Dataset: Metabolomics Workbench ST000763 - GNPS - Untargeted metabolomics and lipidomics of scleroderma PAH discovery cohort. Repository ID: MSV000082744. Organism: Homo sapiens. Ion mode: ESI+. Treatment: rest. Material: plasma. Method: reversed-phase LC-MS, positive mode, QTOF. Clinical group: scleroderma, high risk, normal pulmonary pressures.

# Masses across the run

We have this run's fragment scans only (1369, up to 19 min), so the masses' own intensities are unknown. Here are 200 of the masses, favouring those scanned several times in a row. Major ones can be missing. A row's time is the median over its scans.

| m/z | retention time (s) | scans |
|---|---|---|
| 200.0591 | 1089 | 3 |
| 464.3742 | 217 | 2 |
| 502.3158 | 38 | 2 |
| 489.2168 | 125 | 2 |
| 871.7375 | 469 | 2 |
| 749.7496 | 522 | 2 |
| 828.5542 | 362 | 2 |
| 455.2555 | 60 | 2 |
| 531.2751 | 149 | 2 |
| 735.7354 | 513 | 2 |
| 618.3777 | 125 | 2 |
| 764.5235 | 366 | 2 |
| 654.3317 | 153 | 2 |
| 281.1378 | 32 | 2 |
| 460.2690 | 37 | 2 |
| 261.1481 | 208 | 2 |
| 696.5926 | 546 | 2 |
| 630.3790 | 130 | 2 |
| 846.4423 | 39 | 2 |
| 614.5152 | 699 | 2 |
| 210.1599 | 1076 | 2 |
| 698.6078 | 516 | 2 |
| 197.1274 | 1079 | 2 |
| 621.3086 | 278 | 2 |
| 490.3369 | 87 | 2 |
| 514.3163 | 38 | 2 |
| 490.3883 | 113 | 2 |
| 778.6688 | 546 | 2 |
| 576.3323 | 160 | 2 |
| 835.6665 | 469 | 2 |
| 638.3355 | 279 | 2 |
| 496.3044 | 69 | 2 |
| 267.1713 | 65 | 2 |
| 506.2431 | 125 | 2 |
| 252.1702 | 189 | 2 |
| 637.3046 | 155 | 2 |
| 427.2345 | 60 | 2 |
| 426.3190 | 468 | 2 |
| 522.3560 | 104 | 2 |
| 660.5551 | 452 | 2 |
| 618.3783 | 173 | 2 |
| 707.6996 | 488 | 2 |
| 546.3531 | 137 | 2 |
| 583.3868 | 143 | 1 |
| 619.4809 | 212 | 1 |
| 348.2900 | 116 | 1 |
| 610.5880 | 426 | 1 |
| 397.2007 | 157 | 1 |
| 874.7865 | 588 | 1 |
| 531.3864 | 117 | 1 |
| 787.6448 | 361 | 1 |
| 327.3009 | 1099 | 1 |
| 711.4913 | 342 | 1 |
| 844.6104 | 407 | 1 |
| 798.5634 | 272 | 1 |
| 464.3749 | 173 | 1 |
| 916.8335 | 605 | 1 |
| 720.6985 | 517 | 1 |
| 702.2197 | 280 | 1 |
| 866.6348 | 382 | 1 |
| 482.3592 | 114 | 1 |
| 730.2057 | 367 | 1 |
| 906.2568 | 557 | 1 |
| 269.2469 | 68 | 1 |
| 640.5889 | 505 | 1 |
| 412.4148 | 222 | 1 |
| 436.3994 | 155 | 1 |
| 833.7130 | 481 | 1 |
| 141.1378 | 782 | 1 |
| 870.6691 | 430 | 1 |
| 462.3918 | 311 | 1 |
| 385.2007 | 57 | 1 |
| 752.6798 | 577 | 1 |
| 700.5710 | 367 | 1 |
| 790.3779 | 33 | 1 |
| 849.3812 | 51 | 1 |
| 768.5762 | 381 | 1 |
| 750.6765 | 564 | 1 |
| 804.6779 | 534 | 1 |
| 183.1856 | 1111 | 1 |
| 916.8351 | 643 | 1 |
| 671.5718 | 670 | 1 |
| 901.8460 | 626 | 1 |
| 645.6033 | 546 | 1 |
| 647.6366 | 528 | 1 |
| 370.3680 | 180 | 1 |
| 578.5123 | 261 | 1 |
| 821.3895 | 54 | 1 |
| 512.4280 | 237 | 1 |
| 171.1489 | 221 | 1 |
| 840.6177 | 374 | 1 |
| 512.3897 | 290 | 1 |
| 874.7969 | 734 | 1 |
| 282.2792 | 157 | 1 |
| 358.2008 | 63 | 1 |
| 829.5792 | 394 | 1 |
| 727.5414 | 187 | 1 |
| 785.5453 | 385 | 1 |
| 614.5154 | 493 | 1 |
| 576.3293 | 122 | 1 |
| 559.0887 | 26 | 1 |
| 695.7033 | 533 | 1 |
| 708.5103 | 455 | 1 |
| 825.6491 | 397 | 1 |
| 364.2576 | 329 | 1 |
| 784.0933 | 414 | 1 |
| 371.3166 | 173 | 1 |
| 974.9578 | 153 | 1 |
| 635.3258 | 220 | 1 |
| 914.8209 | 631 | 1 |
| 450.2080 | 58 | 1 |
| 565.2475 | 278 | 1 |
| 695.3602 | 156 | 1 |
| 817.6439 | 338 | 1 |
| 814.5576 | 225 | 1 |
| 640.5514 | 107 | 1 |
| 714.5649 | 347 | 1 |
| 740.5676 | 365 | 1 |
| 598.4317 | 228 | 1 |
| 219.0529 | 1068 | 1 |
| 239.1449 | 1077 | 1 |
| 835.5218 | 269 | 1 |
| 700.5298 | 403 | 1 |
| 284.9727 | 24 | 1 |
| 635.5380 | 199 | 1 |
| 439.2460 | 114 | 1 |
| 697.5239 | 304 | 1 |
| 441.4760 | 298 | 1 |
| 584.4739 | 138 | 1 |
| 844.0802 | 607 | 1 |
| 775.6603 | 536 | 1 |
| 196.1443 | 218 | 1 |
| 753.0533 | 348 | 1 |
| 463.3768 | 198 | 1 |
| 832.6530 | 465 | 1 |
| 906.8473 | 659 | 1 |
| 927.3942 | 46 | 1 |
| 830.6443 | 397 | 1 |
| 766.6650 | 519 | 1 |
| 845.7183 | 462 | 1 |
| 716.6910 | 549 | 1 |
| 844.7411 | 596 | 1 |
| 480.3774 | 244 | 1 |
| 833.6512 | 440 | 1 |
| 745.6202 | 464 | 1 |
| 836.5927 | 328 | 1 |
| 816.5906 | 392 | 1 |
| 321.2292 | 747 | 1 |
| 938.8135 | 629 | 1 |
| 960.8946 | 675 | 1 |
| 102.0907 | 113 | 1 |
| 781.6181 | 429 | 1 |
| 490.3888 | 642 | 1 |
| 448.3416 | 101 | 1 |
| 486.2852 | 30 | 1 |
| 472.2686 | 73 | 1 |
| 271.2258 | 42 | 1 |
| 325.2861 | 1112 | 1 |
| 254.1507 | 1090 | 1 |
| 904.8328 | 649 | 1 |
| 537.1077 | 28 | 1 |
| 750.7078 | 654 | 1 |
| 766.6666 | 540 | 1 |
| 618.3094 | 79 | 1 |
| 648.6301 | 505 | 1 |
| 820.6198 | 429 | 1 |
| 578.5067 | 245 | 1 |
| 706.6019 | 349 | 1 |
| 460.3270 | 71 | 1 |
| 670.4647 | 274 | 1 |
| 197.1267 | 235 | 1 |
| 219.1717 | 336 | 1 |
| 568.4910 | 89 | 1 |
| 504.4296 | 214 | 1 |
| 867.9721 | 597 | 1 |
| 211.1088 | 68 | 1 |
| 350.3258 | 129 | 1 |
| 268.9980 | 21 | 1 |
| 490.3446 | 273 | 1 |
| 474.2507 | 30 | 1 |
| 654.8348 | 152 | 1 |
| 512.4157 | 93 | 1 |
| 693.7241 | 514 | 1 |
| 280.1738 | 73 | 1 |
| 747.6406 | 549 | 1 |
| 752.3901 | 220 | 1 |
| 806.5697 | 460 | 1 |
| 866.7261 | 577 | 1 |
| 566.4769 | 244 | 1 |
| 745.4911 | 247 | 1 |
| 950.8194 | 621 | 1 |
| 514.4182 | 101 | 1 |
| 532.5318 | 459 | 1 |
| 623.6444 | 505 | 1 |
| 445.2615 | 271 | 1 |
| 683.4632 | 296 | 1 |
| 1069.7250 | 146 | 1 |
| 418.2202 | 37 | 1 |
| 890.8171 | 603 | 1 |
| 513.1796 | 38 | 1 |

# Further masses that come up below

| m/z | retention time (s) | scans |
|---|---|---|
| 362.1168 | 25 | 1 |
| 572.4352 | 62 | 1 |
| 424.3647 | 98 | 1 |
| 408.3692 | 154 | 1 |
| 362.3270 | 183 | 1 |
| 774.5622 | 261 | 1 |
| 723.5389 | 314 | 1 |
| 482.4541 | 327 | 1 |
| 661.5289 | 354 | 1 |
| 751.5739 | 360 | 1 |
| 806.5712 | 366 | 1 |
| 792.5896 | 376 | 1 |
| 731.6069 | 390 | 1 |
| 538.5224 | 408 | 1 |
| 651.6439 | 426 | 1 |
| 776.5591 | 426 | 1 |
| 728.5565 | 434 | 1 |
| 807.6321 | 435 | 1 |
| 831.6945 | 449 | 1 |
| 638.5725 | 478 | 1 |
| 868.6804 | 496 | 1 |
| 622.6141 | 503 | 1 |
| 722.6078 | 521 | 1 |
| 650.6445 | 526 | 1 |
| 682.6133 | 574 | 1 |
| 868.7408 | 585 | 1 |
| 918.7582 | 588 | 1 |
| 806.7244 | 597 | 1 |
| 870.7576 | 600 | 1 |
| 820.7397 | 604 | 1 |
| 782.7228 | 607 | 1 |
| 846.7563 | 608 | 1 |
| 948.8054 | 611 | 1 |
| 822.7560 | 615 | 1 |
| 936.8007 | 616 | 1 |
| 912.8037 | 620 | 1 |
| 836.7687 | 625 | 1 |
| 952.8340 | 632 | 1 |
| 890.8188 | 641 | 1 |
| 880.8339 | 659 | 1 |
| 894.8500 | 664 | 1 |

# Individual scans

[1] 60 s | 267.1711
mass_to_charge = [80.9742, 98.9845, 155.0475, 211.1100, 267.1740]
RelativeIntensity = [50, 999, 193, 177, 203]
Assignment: C12H27O4P, seen as [M+H]+; assigned to Tributyl phosphate, CCCCOP(=O)(OCCCC)OCCCC. Class: Organic phosphoric acids and derivatives.
Candidates for C12H27O4P [M+H]+, with the chance of each: 0.92 Tributyl phosphate, CCCCOP(=O)(OCCCC)OCCCC | 0.08 something else
Fragment ions: 80.9742: H2O3P+ | 98.9845: H4O4P+ | 155.0475: C4H12O4P+ | 211.1100: C8H20O4P+ from *OP(=O)(OCCCC)OCCCC | 267.1740: C12H28O4P+ precursor

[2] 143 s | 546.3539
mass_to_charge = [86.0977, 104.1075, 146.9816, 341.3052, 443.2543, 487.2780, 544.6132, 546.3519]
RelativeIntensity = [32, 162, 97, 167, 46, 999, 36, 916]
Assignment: C26H54NO7P, seen as [M+Na]+: LPC 18:0. Belongs to lysophosphatidylcholine.
Fragment ions: 104.1075: C5H14NO+ | 146.9816: C2H5NaO4P+ | 341.3052: C21H41O3+ | 443.2543: C21H41NaO6P+ | 487.2780: C23H45NaO7P+ (loss of C3H9N) | 546.3519: C26H54NNaO7P+ precursor

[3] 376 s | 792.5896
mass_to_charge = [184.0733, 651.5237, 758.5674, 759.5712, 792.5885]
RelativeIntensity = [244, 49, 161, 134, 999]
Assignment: [M+H]+ of PC O-38:6, C46H82NO7P (rule-based lipid annotation).
Fragment ions: 184.0733: C5H15NO4P+ | 792.5885: C46H83NO7P+ precursor

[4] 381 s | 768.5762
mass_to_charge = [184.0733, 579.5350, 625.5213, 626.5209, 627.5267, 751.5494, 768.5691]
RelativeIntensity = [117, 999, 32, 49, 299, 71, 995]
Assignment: Level 3: PG 34:0 | C40H79O10P | [M+NH4]+.
Fragment ions: 579.5350: C37H71O4+ | 751.5494: C40H80O10P+ (loss of NH3) | 768.5691: C40H83NO10P+ precursor

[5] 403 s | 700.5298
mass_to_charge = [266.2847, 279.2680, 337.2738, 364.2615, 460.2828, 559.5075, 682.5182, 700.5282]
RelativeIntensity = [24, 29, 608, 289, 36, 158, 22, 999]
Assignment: A weak lead: PE O-34:3, C39H74NO7P, [M+H]+.
Fragment ions: 279.2680: C19H35O+ | 337.2738: C21H37O3+ | 364.2615: C18H39NO4P+ | 460.2828: C23H43NO6P+ | 559.5075: C37H67O3+ | 700.5282: C39H75NO7P+ precursor

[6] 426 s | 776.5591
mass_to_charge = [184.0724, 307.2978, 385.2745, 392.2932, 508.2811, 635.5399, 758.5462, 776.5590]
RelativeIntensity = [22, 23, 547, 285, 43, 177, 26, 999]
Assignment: A weak lead: PE O-40:7, C45H78NO7P, [M+H]+.
Fragment ions: 385.2745: C25H37O3+ | 508.2811: C27H43NO6P+ | 635.5399: C43H71O3+ | 758.5462: C45H77NO6P+ (loss of H2O) | 776.5590: C45H79NO7P+ precursor

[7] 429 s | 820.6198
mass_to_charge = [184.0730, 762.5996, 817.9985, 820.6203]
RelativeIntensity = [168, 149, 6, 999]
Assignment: Probably PC O-40:6, C48H86NO7P, as [M+H]+. A better scan would help confirm this.
Fragment ions: 184.0730: C5H15NO4P+ | 820.6203: C48H87NO7P+ precursor

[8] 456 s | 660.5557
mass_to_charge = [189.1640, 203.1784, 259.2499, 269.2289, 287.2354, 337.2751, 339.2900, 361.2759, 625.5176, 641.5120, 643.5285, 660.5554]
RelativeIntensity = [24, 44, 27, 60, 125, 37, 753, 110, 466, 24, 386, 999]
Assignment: Lipid: DG 18:1_20:4 (C41H70O5, [M+NH4]+).
Fragment ions: 203.1784: C15H23+ | 337.2751: C21H37O3+ | 339.2900: C21H39O3+ | 625.5176: C41H69O4+ (loss of H2O + NH3) | 643.5285: C41H71O5+ (loss of NH3) | 660.5554: C41H74NO5+ precursor

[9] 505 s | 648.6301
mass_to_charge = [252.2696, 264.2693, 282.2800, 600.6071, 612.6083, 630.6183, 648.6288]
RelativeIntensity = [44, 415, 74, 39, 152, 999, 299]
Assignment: [M+H]+ of Cer 18:1;O2/24:1, C42H81NO3 (rule-based lipid annotation).
Fragment ions: 252.2696: C17H34N+ | 264.2693: C18H34N+ | 282.2800: C18H36NO+ | 612.6083: C42H78NO+ (loss of 2 H2O) | 630.6183: C42H80NO2+ (loss of H2O) | 648.6288: C42H82NO3+ precursor

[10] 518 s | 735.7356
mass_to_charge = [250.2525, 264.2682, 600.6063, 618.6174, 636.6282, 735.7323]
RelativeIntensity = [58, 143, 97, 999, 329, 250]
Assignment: A weak lead: Cer 47:2;O2, C47H91NO3, [M+NH4]+.
Fragment ions: 250.2525: C17H32N+ | 264.2682: C18H34N+ | 618.6174: C41H80NO2+ | 636.6282: C41H82NO3+ (loss of C6H13N) | 735.7323: C47H95N2O3+ precursor

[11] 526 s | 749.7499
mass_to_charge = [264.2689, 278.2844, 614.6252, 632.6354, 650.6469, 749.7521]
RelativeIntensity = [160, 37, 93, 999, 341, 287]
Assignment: Lipid Cer 48:2;O2 (C48H93NO3, [M+NH4]+); chains and positions are not fixed.
Fragment ions: 264.2689: C18H34N+ | 632.6354: C42H82NO2+ | 650.6469: C42H84NO3+ (loss of C6H13N) | 749.7521: C48H97N2O3+ precursor

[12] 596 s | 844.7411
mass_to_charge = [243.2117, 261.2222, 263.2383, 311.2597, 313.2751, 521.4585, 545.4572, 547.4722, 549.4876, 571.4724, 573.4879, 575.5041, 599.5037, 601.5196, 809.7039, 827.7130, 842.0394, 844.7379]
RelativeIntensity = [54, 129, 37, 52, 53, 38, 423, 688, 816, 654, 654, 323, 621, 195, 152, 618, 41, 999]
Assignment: Lipid: TG 50:4 (C53H94O6, [M+NH4]+). Sum composition; the individual chains are not resolved.
Fragment ions: 243.2117: C18H27+ | 261.2222: C18H29O+ | 263.2383: C18H31O+ | 311.2597: C19H35O3+ | 313.2751: C19H37O3+ | 521.4585: C33H61O4+ | 545.4572: C35H61O4+ | 547.4722: C35H63O4+ | 549.4876: C35H65O4+ | 571.4724: C37H63O4+ | 573.4879: C37H65O4+ | 575.5041: C37H67O4+ | 599.5037: C39H67O4+ | 601.5196: C39H69O4+ | 809.7039: C53H93O5+ (loss of H2O + NH3) | 827.7130: C53H95O6+ (loss of NH3) | 844.7379: C53H98NO6+ precursor

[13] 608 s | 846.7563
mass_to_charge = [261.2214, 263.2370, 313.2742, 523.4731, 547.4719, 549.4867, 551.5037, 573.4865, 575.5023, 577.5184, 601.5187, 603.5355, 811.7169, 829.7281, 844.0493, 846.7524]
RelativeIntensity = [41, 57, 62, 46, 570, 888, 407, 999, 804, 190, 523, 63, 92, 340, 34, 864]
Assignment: triacylglycerol; TG 50:3; C53H96O6; [M+NH4]+.
Fragment ions: 261.2214: C18H29O+ | 263.2370: C18H31O+ | 313.2742: C19H37O3+ | 523.4731: C33H63O4+ | 547.4719: C35H63O4+ | 549.4867: C35H65O4+ | 551.5037: C35H67O4+ | 573.4865: C37H65O4+ | 575.5023: C37H67O4+ | 577.5184: C37H69O4+ | 601.5187: C39H69O4+ | 603.5355: C39H71O4+ | 811.7169: C53H95O5+ (loss of H2O + NH3) | 829.7281: C53H97O6+ (loss of NH3) | 846.7524: C53H100NO6+ precursor

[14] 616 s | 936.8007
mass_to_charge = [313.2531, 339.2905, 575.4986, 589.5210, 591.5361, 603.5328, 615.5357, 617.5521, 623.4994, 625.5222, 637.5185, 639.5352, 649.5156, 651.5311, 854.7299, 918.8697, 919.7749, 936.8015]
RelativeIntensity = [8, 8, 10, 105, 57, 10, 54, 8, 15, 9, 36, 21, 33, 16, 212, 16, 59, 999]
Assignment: triacylglycerol; TG 57:7; C60H102O6; [M+NH4]+.
Fragment ions: 589.5210: C38H69O4+ | 591.5361: C38H71O4+ | 603.5328: C39H71O4+ | 615.5357: C40H71O4+ | 625.5222: C41H69O4+ | 637.5185: C42H69O4+ | 639.5352: C42H71O4+ | 649.5156: C43H69O4+ | 919.7749: C60H103O6+ (loss of NH3) | 936.8015: C60H106NO6+ precursor

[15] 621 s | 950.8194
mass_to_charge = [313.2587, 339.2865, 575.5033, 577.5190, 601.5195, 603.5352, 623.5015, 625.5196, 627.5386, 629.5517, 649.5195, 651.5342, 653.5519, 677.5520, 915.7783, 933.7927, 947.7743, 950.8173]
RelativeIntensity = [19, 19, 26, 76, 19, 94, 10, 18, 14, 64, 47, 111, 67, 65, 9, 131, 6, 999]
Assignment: Lipid: TG 58:7 (C61H104O6, [M+NH4]+).
Fragment ions: 575.5033: C37H67O4+ | 577.5190: C37H69O4+ | 601.5195: C39H69O4+ | 603.5352: C39H71O4+ | 623.5015: C41H67O4+ | 625.5196: C41H69O4+ | 629.5517: C41H73O4+ | 649.5195: C43H69O4+ | 651.5342: C43H71O4+ | 653.5519: C43H73O4+ | 677.5520: C45H73O4+ | 915.7783: C61H103O5+ (loss of H2O + NH3) | 933.7927: C61H105O6+ (loss of NH3) | 950.8173: C61H108NO6+ precursor

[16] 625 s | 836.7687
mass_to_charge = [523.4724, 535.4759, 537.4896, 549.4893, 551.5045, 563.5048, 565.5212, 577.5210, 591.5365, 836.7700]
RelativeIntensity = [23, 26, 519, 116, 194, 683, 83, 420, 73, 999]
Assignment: Level 3: TG 49:1 | C52H98O6 | [M+NH4]+. Only the total of carbons and double bonds is known.
Fragment ions: 537.4896: C34H65O4+ | 549.4893: C35H65O4+ | 551.5045: C35H67O4+ | 563.5048: C36H67O4+ | 565.5212: C36H69O4+ | 577.5210: C37H69O4+ | 591.5365: C38H71O4+ | 836.7700: C52H102NO6+ precursor

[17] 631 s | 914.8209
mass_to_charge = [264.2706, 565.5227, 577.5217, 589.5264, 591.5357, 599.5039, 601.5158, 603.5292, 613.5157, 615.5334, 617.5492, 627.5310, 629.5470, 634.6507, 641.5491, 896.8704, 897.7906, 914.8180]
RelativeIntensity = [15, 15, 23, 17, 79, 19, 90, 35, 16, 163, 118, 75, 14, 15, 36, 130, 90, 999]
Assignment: Lipid: TG 55:4 (C58H104O6, [M+NH4]+).
Fragment ions: 577.5217: C37H69O4+ | 591.5357: C38H71O4+ | 599.5039: C39H67O4+ | 615.5334: C40H71O4+ | 617.5492: C40H73O4+ | 629.5470: C41H73O4+ | 634.6507: C42H84NO2+ | 641.5491: C42H73O4+ | 897.7906: C58H105O6+ (loss of NH3) | 914.8180: C58H108NO6+ precursor

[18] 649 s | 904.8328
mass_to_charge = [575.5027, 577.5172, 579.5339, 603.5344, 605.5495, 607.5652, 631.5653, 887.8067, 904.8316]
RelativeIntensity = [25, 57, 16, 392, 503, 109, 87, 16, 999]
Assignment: Lipid: TG 54:2 (C57H106O6, [M+NH4]+).
Fragment ions: 575.5027: C37H67O4+ | 577.5172: C37H69O4+ | 603.5344: C39H71O4+ | 605.5495: C39H73O4+ | 607.5652: C39H75O4+ | 631.5653: C41H75O4+ | 904.8316: C57H110NO6+ precursor

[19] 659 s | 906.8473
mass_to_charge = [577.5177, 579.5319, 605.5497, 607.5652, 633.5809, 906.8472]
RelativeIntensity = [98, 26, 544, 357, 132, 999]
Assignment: Lipid: TG 54:1 (C57H108O6, [M+NH4]+).
Fragment ions: 577.5177: C37H69O4+ | 579.5319: C37H71O4+ | 605.5497: C39H73O4+ | 607.5652: C39H75O4+ | 633.5809: C41H77O4+ | 906.8472: C57H112NO6+ precursor

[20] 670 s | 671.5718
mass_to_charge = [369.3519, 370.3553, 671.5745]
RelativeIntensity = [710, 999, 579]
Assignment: A weak lead: CE 18:2, C45H76O2, [M+Na]+.
Fragment ions: 369.3519: C27H45+ | 671.5745: C45H76NaO2+ precursor

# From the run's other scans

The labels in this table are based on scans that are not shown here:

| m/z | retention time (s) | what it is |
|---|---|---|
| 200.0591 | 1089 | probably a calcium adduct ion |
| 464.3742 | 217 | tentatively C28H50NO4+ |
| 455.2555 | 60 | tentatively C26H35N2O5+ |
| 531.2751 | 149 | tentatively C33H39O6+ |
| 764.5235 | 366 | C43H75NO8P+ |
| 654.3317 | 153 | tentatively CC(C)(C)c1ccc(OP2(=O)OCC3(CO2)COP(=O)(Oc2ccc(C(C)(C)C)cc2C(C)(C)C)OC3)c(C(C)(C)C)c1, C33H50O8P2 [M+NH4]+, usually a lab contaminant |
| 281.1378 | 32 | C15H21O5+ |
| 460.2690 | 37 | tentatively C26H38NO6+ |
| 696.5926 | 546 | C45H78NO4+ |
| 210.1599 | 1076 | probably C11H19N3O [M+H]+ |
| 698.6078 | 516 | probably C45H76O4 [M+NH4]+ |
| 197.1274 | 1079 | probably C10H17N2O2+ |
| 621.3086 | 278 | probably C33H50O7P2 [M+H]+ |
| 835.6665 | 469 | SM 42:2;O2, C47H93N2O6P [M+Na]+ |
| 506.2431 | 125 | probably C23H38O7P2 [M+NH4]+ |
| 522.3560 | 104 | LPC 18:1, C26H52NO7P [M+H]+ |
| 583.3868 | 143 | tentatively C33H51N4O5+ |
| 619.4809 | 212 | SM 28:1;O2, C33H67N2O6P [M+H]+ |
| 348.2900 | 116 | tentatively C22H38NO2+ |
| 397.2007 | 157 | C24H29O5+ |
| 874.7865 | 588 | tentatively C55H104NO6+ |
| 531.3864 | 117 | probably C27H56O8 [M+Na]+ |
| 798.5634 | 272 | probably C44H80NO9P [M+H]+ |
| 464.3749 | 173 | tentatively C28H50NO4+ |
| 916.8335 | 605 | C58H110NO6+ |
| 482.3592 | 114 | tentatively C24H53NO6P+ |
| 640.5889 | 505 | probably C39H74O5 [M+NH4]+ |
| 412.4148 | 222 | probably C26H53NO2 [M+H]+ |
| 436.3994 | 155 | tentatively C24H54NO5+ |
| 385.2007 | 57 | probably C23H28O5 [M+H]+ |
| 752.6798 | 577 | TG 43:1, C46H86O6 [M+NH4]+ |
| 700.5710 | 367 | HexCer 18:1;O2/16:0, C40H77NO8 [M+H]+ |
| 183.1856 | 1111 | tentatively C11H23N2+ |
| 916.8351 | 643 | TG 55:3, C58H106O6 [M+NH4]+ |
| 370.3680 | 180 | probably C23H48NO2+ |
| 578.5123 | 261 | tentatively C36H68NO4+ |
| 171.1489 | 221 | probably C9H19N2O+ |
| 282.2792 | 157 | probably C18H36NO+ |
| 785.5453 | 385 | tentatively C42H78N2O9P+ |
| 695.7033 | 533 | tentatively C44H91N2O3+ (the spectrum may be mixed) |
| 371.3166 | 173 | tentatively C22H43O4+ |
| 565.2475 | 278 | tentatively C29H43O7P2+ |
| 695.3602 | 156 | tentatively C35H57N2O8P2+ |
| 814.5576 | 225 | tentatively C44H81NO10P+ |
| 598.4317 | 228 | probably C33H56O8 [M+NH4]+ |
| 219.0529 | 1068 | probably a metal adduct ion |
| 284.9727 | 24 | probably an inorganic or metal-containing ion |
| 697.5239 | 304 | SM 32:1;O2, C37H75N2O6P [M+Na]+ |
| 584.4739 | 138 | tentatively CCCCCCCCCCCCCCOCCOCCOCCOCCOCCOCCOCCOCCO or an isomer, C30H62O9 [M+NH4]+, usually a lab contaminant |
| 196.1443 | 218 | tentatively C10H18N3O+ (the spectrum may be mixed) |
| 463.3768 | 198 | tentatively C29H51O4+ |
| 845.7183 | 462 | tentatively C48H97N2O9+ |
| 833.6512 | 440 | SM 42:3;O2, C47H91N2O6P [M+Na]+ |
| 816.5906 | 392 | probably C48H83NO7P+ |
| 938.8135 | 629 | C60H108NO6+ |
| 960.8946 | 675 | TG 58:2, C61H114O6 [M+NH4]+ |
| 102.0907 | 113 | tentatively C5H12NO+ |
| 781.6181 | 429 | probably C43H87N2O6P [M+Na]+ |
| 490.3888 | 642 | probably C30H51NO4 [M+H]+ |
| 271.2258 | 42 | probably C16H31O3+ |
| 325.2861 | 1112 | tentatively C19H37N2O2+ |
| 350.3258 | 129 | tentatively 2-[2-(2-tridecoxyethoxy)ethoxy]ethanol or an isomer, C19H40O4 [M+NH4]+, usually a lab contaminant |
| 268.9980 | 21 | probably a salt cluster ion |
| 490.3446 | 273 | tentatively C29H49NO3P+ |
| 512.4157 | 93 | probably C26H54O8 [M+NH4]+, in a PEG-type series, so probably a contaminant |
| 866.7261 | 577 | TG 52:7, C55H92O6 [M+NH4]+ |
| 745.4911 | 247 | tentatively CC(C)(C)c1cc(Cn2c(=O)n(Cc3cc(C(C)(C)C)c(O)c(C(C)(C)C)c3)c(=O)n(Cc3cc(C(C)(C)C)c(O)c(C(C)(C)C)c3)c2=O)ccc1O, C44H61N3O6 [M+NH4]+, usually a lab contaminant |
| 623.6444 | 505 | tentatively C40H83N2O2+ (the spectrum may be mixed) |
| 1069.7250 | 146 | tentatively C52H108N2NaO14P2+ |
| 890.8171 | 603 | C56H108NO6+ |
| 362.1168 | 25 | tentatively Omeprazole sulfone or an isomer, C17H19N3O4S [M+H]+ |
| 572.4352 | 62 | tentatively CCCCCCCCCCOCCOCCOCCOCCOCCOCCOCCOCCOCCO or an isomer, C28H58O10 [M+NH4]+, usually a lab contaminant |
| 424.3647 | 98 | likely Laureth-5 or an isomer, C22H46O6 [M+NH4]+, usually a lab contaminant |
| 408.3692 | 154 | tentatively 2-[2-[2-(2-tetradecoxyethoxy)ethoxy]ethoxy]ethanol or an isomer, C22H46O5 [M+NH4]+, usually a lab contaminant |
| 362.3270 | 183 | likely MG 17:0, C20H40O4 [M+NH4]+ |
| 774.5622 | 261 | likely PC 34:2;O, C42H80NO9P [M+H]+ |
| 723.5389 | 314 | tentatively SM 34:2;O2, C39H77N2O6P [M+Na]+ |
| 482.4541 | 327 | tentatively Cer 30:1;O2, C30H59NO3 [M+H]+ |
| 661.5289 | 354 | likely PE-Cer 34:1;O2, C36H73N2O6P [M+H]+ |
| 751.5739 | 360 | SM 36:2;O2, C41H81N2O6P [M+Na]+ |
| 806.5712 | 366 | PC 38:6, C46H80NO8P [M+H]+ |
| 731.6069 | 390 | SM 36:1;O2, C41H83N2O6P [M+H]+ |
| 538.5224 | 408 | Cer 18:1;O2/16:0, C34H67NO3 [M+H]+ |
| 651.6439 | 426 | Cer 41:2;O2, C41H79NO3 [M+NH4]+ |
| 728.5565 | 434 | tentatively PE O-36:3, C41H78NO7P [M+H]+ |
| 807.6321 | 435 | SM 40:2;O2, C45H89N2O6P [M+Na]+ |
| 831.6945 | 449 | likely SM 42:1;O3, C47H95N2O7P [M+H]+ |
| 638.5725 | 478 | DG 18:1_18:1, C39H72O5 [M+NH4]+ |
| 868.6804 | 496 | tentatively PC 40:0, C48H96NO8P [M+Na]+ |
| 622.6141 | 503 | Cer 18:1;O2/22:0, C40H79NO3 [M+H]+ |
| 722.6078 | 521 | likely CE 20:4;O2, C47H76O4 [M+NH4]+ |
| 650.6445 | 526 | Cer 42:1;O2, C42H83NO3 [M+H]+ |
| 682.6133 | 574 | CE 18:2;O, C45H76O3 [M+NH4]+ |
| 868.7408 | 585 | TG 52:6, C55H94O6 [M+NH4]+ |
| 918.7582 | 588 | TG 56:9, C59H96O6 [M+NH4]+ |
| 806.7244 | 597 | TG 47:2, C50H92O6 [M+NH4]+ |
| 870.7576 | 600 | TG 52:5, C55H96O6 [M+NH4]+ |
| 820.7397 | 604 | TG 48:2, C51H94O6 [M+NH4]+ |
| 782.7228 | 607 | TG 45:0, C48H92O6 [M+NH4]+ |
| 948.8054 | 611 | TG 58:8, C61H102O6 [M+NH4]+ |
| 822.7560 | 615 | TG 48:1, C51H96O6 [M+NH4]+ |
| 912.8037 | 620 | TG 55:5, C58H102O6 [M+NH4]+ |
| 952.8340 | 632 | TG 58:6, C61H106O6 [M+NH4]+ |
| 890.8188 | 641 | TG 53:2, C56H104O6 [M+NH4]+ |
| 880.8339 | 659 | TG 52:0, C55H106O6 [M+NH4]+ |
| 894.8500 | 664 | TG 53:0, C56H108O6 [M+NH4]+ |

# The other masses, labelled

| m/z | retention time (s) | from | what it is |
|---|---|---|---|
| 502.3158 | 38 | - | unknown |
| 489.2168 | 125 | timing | probably [M+H]+ of the molecule that gives 506.2431 (C23H38O7P2) |
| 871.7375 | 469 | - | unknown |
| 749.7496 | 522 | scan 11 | Cer 48:2;O2, C48H93NO3 [M+NH4]+ |
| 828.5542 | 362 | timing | probably [M+Na]+ of the molecule that gives 806.5712 (PC 38:6) |
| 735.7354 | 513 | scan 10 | tentatively Cer 47:2;O2, C47H91NO3 [M+NH4]+ |
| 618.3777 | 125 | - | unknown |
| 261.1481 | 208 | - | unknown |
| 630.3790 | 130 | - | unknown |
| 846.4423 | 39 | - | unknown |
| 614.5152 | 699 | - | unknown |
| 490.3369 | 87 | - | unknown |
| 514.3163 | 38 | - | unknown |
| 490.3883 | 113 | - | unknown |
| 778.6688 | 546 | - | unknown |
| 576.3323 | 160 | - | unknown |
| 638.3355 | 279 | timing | probably [M+NH4]+ of the molecule that gives 621.3086 (C33H50O7P2) |
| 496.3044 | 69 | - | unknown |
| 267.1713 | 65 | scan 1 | Tributyl phosphate, C12H27O4P [M+H]+, usually a lab contaminant |
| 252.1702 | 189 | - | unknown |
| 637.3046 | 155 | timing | probably [M+H]+ of the molecule that gives 654.3317 (C33H50O8P2), usually a lab contaminant |
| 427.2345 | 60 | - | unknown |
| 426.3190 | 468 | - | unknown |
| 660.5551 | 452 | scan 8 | DG 18:1_20:4, C41H70O5 [M+NH4]+ |
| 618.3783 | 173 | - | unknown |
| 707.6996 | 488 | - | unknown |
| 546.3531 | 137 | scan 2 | putatively LPC 18:0, C26H54NO7P [M+Na]+ |
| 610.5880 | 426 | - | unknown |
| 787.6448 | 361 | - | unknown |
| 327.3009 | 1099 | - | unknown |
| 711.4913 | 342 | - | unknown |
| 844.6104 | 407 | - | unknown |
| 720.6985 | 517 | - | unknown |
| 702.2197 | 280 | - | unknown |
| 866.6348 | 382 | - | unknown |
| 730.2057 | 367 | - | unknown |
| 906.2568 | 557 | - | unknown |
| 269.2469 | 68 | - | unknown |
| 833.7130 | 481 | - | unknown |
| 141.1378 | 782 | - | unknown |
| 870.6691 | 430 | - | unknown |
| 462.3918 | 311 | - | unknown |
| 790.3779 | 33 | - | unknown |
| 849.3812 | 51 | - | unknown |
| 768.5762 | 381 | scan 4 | PG 34:0 or its isomer BMP, C40H79O10P [M+NH4]+ |
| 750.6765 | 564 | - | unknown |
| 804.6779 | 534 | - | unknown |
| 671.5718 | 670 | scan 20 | tentatively CE 18:2, C45H76O2 [M+Na]+ |
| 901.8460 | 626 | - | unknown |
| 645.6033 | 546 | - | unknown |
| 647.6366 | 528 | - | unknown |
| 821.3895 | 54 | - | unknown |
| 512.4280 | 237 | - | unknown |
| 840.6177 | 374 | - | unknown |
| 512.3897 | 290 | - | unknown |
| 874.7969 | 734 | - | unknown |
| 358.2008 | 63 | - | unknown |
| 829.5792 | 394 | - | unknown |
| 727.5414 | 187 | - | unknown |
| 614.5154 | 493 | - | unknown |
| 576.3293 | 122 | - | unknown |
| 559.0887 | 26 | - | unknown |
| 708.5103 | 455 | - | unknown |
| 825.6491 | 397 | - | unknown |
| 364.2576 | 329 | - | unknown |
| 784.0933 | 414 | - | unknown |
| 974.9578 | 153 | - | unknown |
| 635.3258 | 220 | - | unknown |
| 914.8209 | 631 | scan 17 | TG 55:4, C58H104O6 [M+NH4]+ |
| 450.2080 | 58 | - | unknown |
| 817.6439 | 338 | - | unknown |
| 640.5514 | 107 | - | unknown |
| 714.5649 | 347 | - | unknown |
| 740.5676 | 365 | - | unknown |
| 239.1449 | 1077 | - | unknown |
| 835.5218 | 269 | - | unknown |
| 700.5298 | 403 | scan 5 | tentatively PE O-34:3, C39H74NO7P [M+H]+ |
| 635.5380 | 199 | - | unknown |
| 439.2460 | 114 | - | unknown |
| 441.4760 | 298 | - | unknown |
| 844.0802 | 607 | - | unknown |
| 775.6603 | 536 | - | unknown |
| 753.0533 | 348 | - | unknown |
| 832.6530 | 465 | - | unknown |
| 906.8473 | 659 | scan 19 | TG 54:1, C57H108O6 [M+NH4]+ |
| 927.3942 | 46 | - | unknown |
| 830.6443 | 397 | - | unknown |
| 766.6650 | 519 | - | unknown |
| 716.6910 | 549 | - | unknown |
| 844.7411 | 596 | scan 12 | TG 50:4, C53H94O6 [M+NH4]+ |
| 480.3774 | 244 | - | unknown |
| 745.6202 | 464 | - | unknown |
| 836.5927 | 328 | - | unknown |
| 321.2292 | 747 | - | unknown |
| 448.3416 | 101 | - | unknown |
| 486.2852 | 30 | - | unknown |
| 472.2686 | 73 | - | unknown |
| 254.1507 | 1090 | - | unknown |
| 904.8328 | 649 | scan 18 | TG 54:2, C57H106O6 [M+NH4]+ |
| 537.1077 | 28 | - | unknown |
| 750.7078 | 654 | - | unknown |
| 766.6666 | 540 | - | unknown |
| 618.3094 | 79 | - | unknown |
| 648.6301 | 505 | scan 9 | Cer 18:1;O2/24:1, C42H81NO3 [M+H]+ |
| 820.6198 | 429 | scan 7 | likely PC O-40:6, C48H86NO7P [M+H]+ |
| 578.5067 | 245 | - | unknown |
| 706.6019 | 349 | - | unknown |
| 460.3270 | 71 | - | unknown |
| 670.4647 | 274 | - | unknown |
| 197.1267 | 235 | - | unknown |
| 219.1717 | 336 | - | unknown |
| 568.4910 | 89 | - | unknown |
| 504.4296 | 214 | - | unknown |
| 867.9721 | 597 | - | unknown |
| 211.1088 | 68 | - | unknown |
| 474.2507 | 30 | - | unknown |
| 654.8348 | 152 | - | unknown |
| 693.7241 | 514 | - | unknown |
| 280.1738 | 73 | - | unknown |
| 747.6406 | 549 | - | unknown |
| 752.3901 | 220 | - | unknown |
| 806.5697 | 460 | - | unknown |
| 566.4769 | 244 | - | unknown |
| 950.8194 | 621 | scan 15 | TG 58:7, C61H104O6 [M+NH4]+ |
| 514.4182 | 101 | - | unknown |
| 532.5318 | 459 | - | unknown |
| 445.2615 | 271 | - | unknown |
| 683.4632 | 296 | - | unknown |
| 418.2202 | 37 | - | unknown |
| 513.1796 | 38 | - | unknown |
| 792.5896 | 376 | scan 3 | PC O-38:6, C46H82NO7P [M+H]+ |
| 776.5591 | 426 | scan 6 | tentatively PE O-40:7, C45H78NO7P [M+H]+ |
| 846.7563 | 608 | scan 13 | TG 50:3, C53H96O6 [M+NH4]+ |
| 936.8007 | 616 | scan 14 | TG 57:7, C60H102O6 [M+NH4]+ |
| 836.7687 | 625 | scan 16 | TG 49:1, C52H98O6 [M+NH4]+ |

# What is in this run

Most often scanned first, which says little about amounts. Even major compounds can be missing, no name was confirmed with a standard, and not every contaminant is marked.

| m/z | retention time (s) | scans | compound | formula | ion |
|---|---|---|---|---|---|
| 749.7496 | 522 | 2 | Cer 48:2;O2 | C48H93NO3 | [M+NH4]+ |
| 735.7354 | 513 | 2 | tentatively Cer 47:2;O2 | C47H91NO3 | [M+NH4]+ |
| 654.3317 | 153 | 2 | tentatively CC(C)(C)c1ccc(OP2(=O)OCC3(CO2)COP(=O)(Oc2ccc(C(C)(C)C)cc2C(C)(C)C)OC3)c(C(C)(C)C)c1, usually a lab contaminant | C33H50O8P2 | [M+NH4]+ |
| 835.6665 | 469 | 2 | SM 42:2;O2 | C47H93N2O6P | [M+Na]+ |
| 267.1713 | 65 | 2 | Tributyl phosphate, usually a lab contaminant | C12H27O4P | [M+H]+ |
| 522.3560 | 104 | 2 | LPC 18:1 | C26H52NO7P | [M+H]+ |
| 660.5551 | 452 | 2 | DG 18:1_20:4 | C41H70O5 | [M+NH4]+ |
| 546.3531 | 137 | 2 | putatively LPC 18:0 | C26H54NO7P | [M+Na]+ |
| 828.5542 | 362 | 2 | PC 38:6 | C46H80NO8P | probably [M+Na]+ |
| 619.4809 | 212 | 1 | SM 28:1;O2 | C33H67N2O6P | [M+H]+ |
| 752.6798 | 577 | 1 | TG 43:1 | C46H86O6 | [M+NH4]+ |
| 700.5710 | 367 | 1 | HexCer 18:1;O2/16:0 | C40H77NO8 | [M+H]+ |
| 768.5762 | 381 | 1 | PG 34:0 or its isomer BMP | C40H79O10P | [M+NH4]+ |
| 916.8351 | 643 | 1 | TG 55:3 | C58H106O6 | [M+NH4]+ |
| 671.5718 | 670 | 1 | tentatively CE 18:2 | C45H76O2 | [M+Na]+ |
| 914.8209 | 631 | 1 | TG 55:4 | C58H104O6 | [M+NH4]+ |
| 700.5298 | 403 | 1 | tentatively PE O-34:3 | C39H74NO7P | [M+H]+ |
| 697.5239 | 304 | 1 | SM 32:1;O2 | C37H75N2O6P | [M+Na]+ |
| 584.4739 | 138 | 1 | tentatively CCCCCCCCCCCCCCOCCOCCOCCOCCOCCOCCOCCOCCO or an isomer, usually a lab contaminant | C30H62O9 | [M+NH4]+ |
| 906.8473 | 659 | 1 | TG 54:1 | C57H108O6 | [M+NH4]+ |
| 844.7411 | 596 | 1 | TG 50:4 | C53H94O6 | [M+NH4]+ |
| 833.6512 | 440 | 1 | SM 42:3;O2 | C47H91N2O6P | [M+Na]+ |
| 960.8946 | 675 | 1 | TG 58:2 | C61H114O6 | [M+NH4]+ |
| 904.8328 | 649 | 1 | TG 54:2 | C57H106O6 | [M+NH4]+ |
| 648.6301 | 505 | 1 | Cer 18:1;O2/24:1 | C42H81NO3 | [M+H]+ |
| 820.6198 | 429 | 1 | likely PC O-40:6 | C48H86NO7P | [M+H]+ |
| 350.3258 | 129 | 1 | tentatively 2-[2-(2-tridecoxyethoxy)ethoxy]ethanol or an isomer, usually a lab contaminant | C19H40O4 | [M+NH4]+ |
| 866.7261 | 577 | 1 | TG 52:7 | C55H92O6 | [M+NH4]+ |
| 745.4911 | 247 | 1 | tentatively CC(C)(C)c1cc(Cn2c(=O)n(Cc3cc(C(C)(C)C)c(O)c(C(C)(C)C)c3)c(=O)n(Cc3cc(C(C)(C)C)c(O)c(C(C)(C)C)c3)c2=O)ccc1O, usually a lab contaminant | C44H61N3O6 | [M+NH4]+ |
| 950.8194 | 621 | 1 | TG 58:7 | C61H104O6 | [M+NH4]+ |
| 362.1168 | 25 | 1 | tentatively Omeprazole sulfone or an isomer | C17H19N3O4S | [M+H]+ |
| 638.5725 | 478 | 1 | DG 18:1_18:1 | C39H72O5 | [M+NH4]+ |
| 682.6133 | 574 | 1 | CE 18:2;O | C45H76O3 | [M+NH4]+ |
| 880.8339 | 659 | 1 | TG 52:0 | C55H106O6 | [M+NH4]+ |
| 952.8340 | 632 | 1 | TG 58:6 | C61H106O6 | [M+NH4]+ |
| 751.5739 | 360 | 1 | SM 36:2;O2 | C41H81N2O6P | [M+Na]+ |
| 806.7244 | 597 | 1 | TG 47:2 | C50H92O6 | [M+NH4]+ |
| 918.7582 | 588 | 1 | TG 56:9 | C59H96O6 | [M+NH4]+ |
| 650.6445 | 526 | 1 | Cer 42:1;O2 | C42H83NO3 | [M+H]+ |
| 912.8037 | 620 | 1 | TG 55:5 | C58H102O6 | [M+NH4]+ |
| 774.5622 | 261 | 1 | likely PC 34:2;O | C42H80NO9P | [M+H]+ |
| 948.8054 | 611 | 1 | TG 58:8 | C61H102O6 | [M+NH4]+ |
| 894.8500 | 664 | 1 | TG 53:0 | C56H108O6 | [M+NH4]+ |
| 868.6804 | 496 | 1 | tentatively PC 40:0 | C48H96NO8P | [M+Na]+ |
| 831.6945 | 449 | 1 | likely SM 42:1;O3 | C47H95N2O7P | [M+H]+ |
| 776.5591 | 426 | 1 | tentatively PE O-40:7 | C45H78NO7P | [M+H]+ |
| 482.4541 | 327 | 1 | tentatively Cer 30:1;O2 | C30H59NO3 | [M+H]+ |
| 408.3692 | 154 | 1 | tentatively 2-[2-[2-(2-tetradecoxyethoxy)ethoxy]ethoxy]ethanol or an isomer, usually a lab contaminant | C22H46O5 | [M+NH4]+ |
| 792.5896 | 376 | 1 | PC O-38:6 | C46H82NO7P | [M+H]+ |
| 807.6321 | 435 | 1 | SM 40:2;O2 | C45H89N2O6P | [M+Na]+ |
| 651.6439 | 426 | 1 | Cer 41:2;O2 | C41H79NO3 | [M+NH4]+ |
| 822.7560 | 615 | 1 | TG 48:1 | C51H96O6 | [M+NH4]+ |
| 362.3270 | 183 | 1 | likely MG 17:0 | C20H40O4 | [M+NH4]+ |
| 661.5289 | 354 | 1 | likely PE-Cer 34:1;O2 | C36H73N2O6P | [M+H]+ |
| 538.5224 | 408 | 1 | Cer 18:1;O2/16:0 | C34H67NO3 | [M+H]+ |
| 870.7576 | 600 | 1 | TG 52:5 | C55H96O6 | [M+NH4]+ |
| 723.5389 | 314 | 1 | tentatively SM 34:2;O2 | C39H77N2O6P | [M+Na]+ |
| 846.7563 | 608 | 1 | TG 50:3 | C53H96O6 | [M+NH4]+ |
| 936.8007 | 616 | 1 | TG 57:7 | C60H102O6 | [M+NH4]+ |
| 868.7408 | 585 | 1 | TG 52:6 | C55H94O6 | [M+NH4]+ |
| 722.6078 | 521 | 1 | likely CE 20:4;O2 | C47H76O4 | [M+NH4]+ |
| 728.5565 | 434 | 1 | tentatively PE O-36:3 | C41H78NO7P | [M+H]+ |
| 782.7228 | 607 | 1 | TG 45:0 | C48H92O6 | [M+NH4]+ |
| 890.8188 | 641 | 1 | TG 53:2 | C56H104O6 | [M+NH4]+ |
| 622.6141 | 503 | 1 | Cer 18:1;O2/22:0 | C40H79NO3 | [M+H]+ |
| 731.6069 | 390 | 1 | SM 36:1;O2 | C41H83N2O6P | [M+H]+ |
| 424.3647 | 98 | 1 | likely Laureth-5 or an isomer, usually a lab contaminant | C22H46O6 | [M+NH4]+ |
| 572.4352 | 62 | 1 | tentatively CCCCCCCCCCOCCOCCOCCOCCOCCOCCOCCOCCOCCO or an isomer, usually a lab contaminant | C28H58O10 | [M+NH4]+ |
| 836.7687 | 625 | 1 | TG 49:1 | C52H98O6 | [M+NH4]+ |
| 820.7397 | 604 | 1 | TG 48:2 | C51H94O6 | [M+NH4]+ |